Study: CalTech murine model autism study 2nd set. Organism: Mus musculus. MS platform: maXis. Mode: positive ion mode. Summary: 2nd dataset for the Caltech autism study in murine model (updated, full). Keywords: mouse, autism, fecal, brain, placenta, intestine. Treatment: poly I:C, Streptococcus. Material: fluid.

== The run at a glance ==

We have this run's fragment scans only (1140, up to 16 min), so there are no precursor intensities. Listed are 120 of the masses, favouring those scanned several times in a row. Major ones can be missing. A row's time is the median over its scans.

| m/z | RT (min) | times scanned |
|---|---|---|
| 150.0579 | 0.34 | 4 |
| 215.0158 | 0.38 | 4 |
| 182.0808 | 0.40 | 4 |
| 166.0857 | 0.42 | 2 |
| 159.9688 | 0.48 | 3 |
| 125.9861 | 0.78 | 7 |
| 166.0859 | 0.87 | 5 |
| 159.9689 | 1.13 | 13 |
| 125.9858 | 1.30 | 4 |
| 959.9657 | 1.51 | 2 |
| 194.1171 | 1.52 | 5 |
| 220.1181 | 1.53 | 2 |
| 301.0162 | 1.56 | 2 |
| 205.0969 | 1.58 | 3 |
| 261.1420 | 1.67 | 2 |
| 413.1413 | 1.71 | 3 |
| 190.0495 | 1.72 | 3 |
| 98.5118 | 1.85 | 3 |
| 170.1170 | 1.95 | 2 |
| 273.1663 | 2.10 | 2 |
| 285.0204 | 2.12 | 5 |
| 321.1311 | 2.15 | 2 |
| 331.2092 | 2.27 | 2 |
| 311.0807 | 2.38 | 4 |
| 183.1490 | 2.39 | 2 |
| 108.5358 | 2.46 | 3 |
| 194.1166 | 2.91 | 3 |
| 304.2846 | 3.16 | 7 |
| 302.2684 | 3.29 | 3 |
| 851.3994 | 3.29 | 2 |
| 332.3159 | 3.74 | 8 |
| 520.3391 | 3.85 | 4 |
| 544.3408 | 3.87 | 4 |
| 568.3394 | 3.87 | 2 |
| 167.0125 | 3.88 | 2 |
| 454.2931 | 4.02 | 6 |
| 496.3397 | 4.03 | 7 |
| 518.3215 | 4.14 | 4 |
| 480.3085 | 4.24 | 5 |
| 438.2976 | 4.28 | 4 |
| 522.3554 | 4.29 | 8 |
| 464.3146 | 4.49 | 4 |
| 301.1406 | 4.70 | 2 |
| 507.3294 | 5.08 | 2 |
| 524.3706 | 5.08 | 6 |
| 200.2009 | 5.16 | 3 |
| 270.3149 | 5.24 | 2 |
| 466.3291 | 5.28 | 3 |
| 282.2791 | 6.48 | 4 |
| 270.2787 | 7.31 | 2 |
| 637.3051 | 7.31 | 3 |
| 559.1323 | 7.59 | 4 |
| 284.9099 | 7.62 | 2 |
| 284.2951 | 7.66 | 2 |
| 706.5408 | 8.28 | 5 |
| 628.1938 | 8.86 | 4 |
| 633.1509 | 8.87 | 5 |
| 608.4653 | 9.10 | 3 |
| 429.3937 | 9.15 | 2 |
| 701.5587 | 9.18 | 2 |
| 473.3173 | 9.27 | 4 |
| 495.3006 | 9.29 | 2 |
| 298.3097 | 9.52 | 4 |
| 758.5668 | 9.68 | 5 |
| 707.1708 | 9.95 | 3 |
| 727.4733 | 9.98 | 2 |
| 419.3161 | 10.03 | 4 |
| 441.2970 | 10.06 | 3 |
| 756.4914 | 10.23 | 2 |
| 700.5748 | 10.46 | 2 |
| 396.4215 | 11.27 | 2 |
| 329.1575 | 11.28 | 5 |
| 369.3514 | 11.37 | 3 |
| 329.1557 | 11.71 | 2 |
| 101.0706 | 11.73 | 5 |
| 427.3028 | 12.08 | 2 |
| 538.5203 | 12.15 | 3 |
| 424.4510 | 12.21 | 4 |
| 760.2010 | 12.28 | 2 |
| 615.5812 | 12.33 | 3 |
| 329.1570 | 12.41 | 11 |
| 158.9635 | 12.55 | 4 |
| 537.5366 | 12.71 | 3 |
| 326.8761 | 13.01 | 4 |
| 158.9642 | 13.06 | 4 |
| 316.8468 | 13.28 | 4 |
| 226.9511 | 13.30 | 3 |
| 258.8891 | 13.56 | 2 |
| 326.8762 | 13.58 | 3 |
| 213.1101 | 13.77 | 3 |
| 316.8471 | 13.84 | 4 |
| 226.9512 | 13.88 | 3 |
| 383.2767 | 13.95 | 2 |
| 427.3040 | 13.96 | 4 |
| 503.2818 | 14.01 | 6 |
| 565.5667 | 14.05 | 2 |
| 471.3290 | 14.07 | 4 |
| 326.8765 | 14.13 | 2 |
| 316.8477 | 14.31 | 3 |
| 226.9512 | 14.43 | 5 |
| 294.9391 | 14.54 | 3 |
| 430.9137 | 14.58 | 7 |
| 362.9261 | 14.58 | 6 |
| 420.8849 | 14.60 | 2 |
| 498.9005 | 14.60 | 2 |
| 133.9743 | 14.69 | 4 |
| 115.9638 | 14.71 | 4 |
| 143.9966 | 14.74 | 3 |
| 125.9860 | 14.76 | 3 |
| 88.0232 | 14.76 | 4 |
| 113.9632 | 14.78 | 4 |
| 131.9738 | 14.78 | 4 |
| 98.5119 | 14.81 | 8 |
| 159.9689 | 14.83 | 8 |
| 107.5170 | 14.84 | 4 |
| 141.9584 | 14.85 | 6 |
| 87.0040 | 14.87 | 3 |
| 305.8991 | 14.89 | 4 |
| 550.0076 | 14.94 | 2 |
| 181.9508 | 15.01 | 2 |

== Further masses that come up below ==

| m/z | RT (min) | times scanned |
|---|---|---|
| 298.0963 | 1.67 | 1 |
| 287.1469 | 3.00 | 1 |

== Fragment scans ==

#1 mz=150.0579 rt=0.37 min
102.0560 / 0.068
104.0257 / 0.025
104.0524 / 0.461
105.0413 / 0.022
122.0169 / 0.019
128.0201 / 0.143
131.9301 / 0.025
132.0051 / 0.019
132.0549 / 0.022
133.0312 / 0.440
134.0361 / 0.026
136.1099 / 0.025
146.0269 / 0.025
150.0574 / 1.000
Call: Likely Methionine, CSCCC(N)C(=O)O (C5H11NO2S, [M+H]+). Likely class: Carboxylic acids and derivatives. A better scan would help confirm this.
Structure candidates for C5H11NO2S [M+H]+, most likely first:
  Methionine, CSCCC(N)C(=O)O 0.79
  other 0.21
Annotated peaks:
  150.0574 precursor
  133.0312 C5H9O2S+
  104.0524 C4H10NS+
  102.0560 C4H8NO2+

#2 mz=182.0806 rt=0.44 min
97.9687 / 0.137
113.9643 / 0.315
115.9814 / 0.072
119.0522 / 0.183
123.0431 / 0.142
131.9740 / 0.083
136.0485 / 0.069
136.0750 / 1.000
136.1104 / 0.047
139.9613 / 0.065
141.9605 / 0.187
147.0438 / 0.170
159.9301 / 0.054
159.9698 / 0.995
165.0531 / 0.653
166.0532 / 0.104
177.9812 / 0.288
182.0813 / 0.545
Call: Best structure, with high confidence: Tyrosine, NC(Cc1ccc(O)cc1)C(=O)O (C9H11NO3, [M+H]+).

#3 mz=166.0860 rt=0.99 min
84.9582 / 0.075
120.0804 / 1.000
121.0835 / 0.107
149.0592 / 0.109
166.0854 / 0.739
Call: Likely Phenylalanine, NC(Cc1ccccc1)C(=O)O (C9H11NO2, [M+H]+). Likely class: Carboxylic acids and derivatives. A better scan would help confirm this.
Structure candidates for C9H11NO2 [M+H]+, most likely first:
  Phenylalanine, NC(Cc1ccccc1)C(=O)O 0.89
  other 0.11
Annotated peaks:
  166.0854 precursor
  149.0592 C9H9O2+
  120.0804 C8H10N+ phenylalanine immonium

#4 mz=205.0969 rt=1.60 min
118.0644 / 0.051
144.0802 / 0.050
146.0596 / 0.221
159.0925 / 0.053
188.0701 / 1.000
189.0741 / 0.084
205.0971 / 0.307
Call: Tryptophan, C11H12N2O2, [M+H]+, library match (level 2). SMILES NC(Cc1c[nH]c2ccccc12)C(=O)O The spectrum does not separate it from O=C(O)CNCc1c[nH]c2ccccc12. Compound class: Organoheterocyclic compounds > Indoles and derivatives.
Annotated peaks:
  205.0971 precursor
  188.0701 C11H10NO2+
  159.0925 C10H11N2+
  146.0596 C9H8NO+
  144.0802 C10H10N+
  118.0644 C8H8N+

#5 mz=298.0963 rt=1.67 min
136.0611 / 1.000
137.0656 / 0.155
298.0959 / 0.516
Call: Tentatively 5'-methylthioadenosine, CSCC1OC(n2cnc3c(N)ncnc32)C(O)C1O or a related isomer (C11H15N5O3S, [M+H]+). A better scan would help confirm this.
Structure candidates for C11H15N5O3S [M+H]+, most likely first:
  5'-methylthioadenosine, CSCC1OC(n2cnc3c(N)ncnc32)C(O)C1O 0.27
  CSC1C(O)C(CO)OC1n1cnc2c(N)ncnc21 0.14
  CC1(n2cnc3c(N)ncnc32)OC(CO)C(O)C1S 0.03
  other 0.56
Annotated peaks:
  298.0959 precursor
  136.0611 C5H6N5+

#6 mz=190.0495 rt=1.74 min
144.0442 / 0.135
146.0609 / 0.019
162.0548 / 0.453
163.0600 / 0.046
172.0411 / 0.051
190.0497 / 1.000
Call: [M+H]+ of C10H7NO3; best candidate, uncertain: Kynurenic acid, O=C(O)c1cc(=O)c2ccccc2[nH]1. A better scan would help confirm this.
Structure candidates for C10H7NO3 [M+H]+, most likely first:
  Kynurenic acid, O=C(O)c1cc(=O)c2ccccc2[nH]1 0.54
  8-hydroxy-2-quinolinecarboxylic acid, O=C(O)c1ccc2cccc(O)c2n1 0.10
  other 0.36
Annotated peaks:
  190.0497 precursor
  162.0548 C9H8NO2+
  146.0609 C9H8NO+
  144.0442 C9H6NO+

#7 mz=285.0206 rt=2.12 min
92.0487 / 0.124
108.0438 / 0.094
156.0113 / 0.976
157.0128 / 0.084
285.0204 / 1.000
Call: C10H9ClN4O2S, seen as [M+H]+. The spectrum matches Sulfachloropyridazine, c1cc(Cl)nnc1NS(=O)(=O)c1ccc(N)cc1 (MSI level 2). Could also be Sulfaclozine (Nc1ccc(S(=O)(=O)Nc2cncc(Cl)n2)cc1). Compound class: Benzenoids > Benzene and substituted derivatives.
Annotated peaks:
  285.0204 precursor
  156.0113 C6H6NO2S+
  108.0438 C6H6NO+
  92.0487 C6H6N+

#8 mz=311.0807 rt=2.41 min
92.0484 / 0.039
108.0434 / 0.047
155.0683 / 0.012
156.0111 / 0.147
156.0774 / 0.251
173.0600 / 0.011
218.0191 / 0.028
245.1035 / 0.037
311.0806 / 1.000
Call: Neutral formula C12H14N4O4S ([M+H]+); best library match Sulfadimethoxine, SMILES O=S(=O)(Nc1cc(OC)nc(OC)n1)c1ccc(N)cc1. Class: Benzenoids / Benzene and substituted derivatives.
Annotated peaks:
  311.0806 precursor
  245.1035 C12H13N4O2+
  156.0774 C6H10N3O2+
  156.0111 C6H6NO2S+

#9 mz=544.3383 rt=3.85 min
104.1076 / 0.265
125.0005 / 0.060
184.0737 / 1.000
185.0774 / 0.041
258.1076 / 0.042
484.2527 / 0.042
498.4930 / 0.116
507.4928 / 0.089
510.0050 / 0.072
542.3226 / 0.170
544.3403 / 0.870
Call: LPC 20:4, C28H50NO7P, [M+H]+; lysophosphatidylcholine by its class-specific fragments.
Annotated peaks:
  544.3403 precursor
  184.0737 C5H15NO4P+
  125.0005 C2H6O4P+
  104.1076 C5H14NO+

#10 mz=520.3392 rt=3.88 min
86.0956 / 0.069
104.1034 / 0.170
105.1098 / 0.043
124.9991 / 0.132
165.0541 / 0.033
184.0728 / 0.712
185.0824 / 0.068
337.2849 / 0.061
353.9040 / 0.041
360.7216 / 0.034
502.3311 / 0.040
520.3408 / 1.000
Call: [M+H]+ of C26H50NO7P. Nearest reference: LPC 18:2; the fit is partial. The chain is known only by its carbons and double bonds. Compound class: lysophosphatidylcholine.
Annotated peaks:
  520.3408 precursor
  502.3311 C26H49NO6P+
  185.0824 C9H13O4+
  184.0728 C5H15NO4P+
  124.9991 C2H6O4P+
  86.0956 C5H12N+

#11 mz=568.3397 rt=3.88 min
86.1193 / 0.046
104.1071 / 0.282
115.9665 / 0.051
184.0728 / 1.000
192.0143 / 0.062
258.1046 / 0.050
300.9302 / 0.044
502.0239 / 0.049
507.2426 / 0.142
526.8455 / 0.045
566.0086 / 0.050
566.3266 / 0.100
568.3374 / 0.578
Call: lysophosphatidylcholine; LPC 22:6; C30H50NO7P; [M+H]+.
Annotated peaks:
  568.3374 precursor
  184.0728 C5H15NO4P+
  104.1071 C5H14NO+

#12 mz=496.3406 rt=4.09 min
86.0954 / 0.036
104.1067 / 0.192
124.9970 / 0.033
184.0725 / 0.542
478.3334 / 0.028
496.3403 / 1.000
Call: lysophosphatidylcholine; LPC 16:0; C24H50NO7P; [M+H]+. The spectrum gives chain length, not branching or attachment site.
Annotated peaks:
  496.3403 precursor
  478.3334 C24H49NO6P+
  184.0725 C5H15NO4P+
  104.1067 C5H14NO+
  86.0954 C5H12N+

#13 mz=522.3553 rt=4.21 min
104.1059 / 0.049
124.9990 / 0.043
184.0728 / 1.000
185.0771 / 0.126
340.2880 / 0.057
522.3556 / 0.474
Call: [M+H]+ of LPC 18:1, C26H52NO7P (rule-based lipid annotation). The chain is known only by its carbons and double bonds.
Annotated peaks:
  522.3556 precursor
  184.0728 C5H15NO4P+
  124.9990 C2H6O4P+

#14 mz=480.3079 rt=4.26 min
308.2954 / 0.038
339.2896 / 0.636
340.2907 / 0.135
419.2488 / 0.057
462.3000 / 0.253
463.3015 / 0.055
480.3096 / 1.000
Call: [M+H]+ of LPE 18:1, C23H46NO7P (rule-based lipid annotation). The chain is known only by its carbons and double bonds.
Annotated peaks:
  480.3096 precursor
  462.3000 C23H45NO6P+
  339.2896 C21H39O3+
  308.2954 C20H38NO+

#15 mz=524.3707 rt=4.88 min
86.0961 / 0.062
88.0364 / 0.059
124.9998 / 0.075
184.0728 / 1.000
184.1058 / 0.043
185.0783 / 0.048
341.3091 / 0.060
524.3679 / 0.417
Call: Lipid: LPC 18:0 (C26H54NO7P, [M+H]+). Branching and the place of the chain on the backbone are not determined.
Annotated peaks:
  184.0728 C5H15NO4P+
  124.9998 C2H6O4P+
  86.0961 C5H12N+

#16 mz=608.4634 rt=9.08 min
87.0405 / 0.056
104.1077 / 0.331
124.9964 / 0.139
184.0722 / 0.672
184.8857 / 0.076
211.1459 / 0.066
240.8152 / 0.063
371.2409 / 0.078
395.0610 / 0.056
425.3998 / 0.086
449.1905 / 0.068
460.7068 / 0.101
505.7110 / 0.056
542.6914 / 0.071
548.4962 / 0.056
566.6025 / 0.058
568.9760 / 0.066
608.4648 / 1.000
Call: LPC 24:0, C32H66NO7P, [M+H]+; lysophosphatidylcholine by its class-specific fragments.
Annotated peaks:
  608.4648 precursor
  425.3998 C27H53O3+
  211.1459 C9H24O3P+
  184.0722 C5H15NO4P+
  104.1077 C5H14NO+

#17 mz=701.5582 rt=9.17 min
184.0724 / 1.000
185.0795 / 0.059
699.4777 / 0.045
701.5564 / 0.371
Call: Fragments are those of a sphingomyelin. Mass fits SM 34:2;O2, C39H77N2O6P, as [M+H]+.
Annotated peaks:
  701.5564 precursor
  184.0724 C5H15NO4P+

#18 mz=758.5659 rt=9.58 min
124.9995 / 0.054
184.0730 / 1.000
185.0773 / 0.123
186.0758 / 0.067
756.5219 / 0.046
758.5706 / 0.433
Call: [M+H]+ of PC 34:2, C42H80NO8P (rule-based lipid annotation). Only the total of carbons and double bonds is known.
Annotated peaks:
  758.5706 precursor
  184.0730 C5H15NO4P+
  124.9995 C2H6O4P+

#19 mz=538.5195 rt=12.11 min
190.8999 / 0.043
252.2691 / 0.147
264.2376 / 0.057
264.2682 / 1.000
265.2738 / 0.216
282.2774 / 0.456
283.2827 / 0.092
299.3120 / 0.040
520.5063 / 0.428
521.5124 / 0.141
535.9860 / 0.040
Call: Fragments are those of a ceramide. Mass fits Cer 18:1;O2/16:0, C34H67NO3, as [M+H]+.
Annotated peaks:
  520.5063 C34H66NO2+
  282.2774 C18H36NO+
  264.2682 C18H34N+
  252.2691 C17H34N+

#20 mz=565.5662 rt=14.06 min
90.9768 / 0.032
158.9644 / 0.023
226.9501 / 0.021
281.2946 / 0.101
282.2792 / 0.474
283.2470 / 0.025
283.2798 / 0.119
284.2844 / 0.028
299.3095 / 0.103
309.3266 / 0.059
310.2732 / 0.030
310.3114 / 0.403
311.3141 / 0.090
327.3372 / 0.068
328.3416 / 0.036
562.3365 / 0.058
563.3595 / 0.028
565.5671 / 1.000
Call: Likely N-[2-(hexadecanoylamino)ethyl]octadecanamide, CCCCCCCCCCCCCCCCCC(=O)NCCNC(=O)CCCCCCCCCCCCCCC or a close isomer (C36H72N2O2, [M+H]+). Likely class: Fatty Acyls. A better scan would help confirm this.
Annotated peaks:
  565.5671 precursor
  327.3372 C20H43N2O+
  310.3114 C20H40NO+
  310.2732 C19H36NO2+
  309.3266 C20H41N2+
  282.2792 C18H36NO+
  281.2946 C18H37N2+

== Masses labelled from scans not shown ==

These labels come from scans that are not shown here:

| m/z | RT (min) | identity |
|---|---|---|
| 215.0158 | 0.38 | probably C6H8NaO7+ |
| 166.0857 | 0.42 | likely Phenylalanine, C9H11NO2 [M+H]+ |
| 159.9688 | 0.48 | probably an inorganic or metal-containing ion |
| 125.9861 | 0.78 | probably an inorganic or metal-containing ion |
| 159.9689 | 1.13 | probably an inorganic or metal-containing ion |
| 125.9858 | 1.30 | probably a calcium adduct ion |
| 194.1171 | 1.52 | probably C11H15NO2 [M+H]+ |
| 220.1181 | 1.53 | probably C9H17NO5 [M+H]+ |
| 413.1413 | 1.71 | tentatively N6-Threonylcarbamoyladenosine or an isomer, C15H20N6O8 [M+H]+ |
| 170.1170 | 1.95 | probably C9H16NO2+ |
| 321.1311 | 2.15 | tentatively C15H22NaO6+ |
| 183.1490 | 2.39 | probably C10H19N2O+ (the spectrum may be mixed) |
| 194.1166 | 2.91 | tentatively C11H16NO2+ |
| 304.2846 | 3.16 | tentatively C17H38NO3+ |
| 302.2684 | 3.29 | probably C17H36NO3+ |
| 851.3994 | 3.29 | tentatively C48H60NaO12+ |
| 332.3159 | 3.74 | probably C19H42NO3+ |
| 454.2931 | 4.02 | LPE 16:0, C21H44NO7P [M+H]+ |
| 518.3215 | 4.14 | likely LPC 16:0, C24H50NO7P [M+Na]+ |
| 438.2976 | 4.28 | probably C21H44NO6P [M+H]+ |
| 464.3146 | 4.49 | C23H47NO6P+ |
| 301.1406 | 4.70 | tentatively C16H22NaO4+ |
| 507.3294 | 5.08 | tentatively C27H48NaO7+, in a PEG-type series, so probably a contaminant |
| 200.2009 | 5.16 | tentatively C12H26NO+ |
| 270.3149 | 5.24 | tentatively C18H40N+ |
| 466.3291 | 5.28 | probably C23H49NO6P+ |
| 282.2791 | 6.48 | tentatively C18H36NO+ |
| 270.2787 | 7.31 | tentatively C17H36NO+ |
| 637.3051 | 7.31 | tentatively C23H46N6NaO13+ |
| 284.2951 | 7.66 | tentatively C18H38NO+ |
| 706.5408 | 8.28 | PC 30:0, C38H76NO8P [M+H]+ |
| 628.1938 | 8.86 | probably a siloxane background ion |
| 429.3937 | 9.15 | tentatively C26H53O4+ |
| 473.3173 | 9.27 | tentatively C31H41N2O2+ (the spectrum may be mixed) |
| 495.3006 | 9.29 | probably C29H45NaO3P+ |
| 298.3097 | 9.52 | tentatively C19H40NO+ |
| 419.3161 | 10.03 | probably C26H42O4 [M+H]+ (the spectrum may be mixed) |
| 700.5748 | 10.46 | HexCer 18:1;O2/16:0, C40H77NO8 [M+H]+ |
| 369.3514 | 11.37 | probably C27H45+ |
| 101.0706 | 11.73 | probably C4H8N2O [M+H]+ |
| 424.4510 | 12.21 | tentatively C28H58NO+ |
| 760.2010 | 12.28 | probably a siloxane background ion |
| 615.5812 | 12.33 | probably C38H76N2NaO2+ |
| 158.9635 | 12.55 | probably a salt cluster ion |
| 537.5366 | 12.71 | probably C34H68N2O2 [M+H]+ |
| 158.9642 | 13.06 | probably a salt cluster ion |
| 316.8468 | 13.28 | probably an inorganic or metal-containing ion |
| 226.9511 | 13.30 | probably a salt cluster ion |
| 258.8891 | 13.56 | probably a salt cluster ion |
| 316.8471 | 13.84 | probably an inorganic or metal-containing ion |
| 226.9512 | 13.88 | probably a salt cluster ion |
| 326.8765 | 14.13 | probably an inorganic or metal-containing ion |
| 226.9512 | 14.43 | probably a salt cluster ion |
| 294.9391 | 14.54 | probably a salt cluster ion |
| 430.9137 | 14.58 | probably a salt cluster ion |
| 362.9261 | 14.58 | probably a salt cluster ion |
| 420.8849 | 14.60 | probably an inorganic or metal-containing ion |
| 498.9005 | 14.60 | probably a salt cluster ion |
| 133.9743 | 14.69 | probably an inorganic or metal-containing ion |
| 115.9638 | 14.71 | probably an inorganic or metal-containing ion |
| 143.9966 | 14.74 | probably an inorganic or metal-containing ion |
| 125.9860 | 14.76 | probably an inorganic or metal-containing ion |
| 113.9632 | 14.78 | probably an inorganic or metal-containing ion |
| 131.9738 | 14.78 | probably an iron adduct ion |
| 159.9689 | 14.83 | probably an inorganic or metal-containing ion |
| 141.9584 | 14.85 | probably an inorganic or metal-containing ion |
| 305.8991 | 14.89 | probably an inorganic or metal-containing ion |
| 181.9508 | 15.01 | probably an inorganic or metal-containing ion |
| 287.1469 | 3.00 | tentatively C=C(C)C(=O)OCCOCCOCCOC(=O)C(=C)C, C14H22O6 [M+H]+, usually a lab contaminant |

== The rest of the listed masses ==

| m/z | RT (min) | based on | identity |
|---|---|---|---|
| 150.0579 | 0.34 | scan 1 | likely Methionine, C5H11NO2S [M+H]+ |
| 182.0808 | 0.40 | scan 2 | likely Tyrosine, C9H11NO3 [M+H]+ |
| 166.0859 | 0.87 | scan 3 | likely Phenylalanine, C9H11NO2 [M+H]+ |
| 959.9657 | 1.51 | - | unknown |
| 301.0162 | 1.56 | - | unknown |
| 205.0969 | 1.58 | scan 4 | putatively Tryptophan or an isomer, C11H12N2O2 [M+H]+ |
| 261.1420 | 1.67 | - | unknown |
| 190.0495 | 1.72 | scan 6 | tentatively Kynurenic acid, C10H7NO3 [M+H]+ |
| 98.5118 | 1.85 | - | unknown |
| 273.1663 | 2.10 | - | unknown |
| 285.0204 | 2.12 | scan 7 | putatively Sulfachloropyridazine or an isomer, C10H9ClN4O2S [M+H]+, often an added standard |
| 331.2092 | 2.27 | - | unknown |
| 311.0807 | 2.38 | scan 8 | putatively Sulfadimethoxine, C12H14N4O4S [M+H]+, often an added standard |
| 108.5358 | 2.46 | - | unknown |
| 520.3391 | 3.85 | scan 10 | tentatively LPC 18:2 or an isomer, C26H50NO7P [M+H]+ |
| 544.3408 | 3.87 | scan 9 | LPC 20:4, C28H50NO7P [M+H]+ |
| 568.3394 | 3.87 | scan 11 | LPC 22:6, C30H50NO7P [M+H]+ |
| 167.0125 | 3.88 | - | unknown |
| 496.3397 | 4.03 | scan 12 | LPC 16:0, C24H50NO7P [M+H]+ |
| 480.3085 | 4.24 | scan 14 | LPE 18:1, C23H46NO7P [M+H]+ |
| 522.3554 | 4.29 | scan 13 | LPC 18:1, C26H52NO7P [M+H]+ |
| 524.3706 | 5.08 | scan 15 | LPC 18:0, C26H54NO7P [M+H]+ |
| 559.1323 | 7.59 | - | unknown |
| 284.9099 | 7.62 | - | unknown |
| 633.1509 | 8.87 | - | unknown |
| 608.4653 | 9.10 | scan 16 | LPC 24:0, C32H66NO7P [M+H]+ |
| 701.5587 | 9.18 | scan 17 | SM 34:2;O2, C39H77N2O6P [M+H]+ |
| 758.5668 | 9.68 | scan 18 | PC 34:2, C42H80NO8P [M+H]+ |
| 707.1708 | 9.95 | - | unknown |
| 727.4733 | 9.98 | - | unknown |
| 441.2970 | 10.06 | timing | probably [M+Na]+ of the molecule that gives 419.3161 (C26H42O4) |
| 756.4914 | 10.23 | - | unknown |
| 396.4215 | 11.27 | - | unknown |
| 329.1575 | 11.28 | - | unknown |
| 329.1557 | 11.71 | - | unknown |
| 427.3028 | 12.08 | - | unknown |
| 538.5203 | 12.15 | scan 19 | Cer 18:1;O2/16:0, C34H67NO3 [M+H]+ |
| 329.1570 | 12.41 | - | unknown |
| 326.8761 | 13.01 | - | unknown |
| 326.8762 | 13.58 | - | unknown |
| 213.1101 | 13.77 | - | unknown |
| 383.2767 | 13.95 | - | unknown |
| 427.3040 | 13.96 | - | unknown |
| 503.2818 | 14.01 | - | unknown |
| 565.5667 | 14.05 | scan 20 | likely N-[2-(hexadecanoylamino)ethyl]octadecanamide or an isomer, C36H72N2O2 [M+H]+, usually a lab contaminant |
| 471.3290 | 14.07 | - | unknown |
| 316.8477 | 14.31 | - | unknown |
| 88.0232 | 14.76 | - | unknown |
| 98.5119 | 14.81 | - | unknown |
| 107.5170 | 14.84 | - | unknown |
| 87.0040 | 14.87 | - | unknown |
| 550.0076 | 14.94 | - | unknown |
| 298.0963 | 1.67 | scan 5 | tentatively 5'-methylthioadenosine or an isomer, C11H15N5O3S [M+H]+ |

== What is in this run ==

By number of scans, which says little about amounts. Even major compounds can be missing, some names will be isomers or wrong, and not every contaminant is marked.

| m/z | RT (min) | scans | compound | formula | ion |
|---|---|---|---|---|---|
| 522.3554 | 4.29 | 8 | LPC 18:1 | C26H52NO7P | [M+H]+ |
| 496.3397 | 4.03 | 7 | LPC 16:0 | C24H50NO7P | [M+H]+ |
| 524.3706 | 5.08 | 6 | LPC 18:0 | C26H54NO7P | [M+H]+ |
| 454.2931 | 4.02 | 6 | LPE 16:0 | C21H44NO7P | [M+H]+ |
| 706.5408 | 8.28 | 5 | PC 30:0 | C38H76NO8P | [M+H]+ |
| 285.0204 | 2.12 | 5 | putatively Sulfachloropyridazine or an isomer, often an added standard | C10H9ClN4O2S | [M+H]+ |
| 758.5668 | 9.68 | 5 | PC 34:2 | C42H80NO8P | [M+H]+ |
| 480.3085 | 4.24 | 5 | LPE 18:1 | C23H46NO7P | [M+H]+ |
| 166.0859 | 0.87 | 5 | likely Phenylalanine | C9H11NO2 | [M+H]+ |
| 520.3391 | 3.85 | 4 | tentatively LPC 18:2 or an isomer | C26H50NO7P | [M+H]+ |
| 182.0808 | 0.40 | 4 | likely Tyrosine | C9H11NO3 | [M+H]+ |
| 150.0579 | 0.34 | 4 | likely Methionine | C5H11NO2S | [M+H]+ |
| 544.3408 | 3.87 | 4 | LPC 20:4 | C28H50NO7P | [M+H]+ |
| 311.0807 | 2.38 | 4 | putatively Sulfadimethoxine, often an added standard | C12H14N4O4S | [M+H]+ |
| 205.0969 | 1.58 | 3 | putatively Tryptophan or an isomer | C11H12N2O2 | [M+H]+ |
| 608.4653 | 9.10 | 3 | LPC 24:0 | C32H66NO7P | [M+H]+ |
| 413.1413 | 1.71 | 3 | tentatively N6-Threonylcarbamoyladenosine or an isomer | C15H20N6O8 | [M+H]+ |
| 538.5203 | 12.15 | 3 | Cer 18:1;O2/16:0 | C34H67NO3 | [M+H]+ |
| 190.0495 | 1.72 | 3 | tentatively Kynurenic acid | C10H7NO3 | [M+H]+ |
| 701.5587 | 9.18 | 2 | SM 34:2;O2 | C39H77N2O6P | [M+H]+ |
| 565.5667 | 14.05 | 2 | likely N-[2-(hexadecanoylamino)ethyl]octadecanamide or an isomer, usually a lab contaminant | C36H72N2O2 | [M+H]+ |
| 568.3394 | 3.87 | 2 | LPC 22:6 | C30H50NO7P | [M+H]+ |
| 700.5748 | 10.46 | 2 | HexCer 18:1;O2/16:0 | C40H77NO8 | [M+H]+ |
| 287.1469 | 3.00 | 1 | tentatively C=C(C)C(=O)OCCOCCOCCOC(=O)C(=C)C, usually a lab contaminant | C14H22O6 | [M+H]+ |
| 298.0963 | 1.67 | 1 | tentatively 5'-methylthioadenosine or an isomer | C11H15N5O3S | [M+H]+ |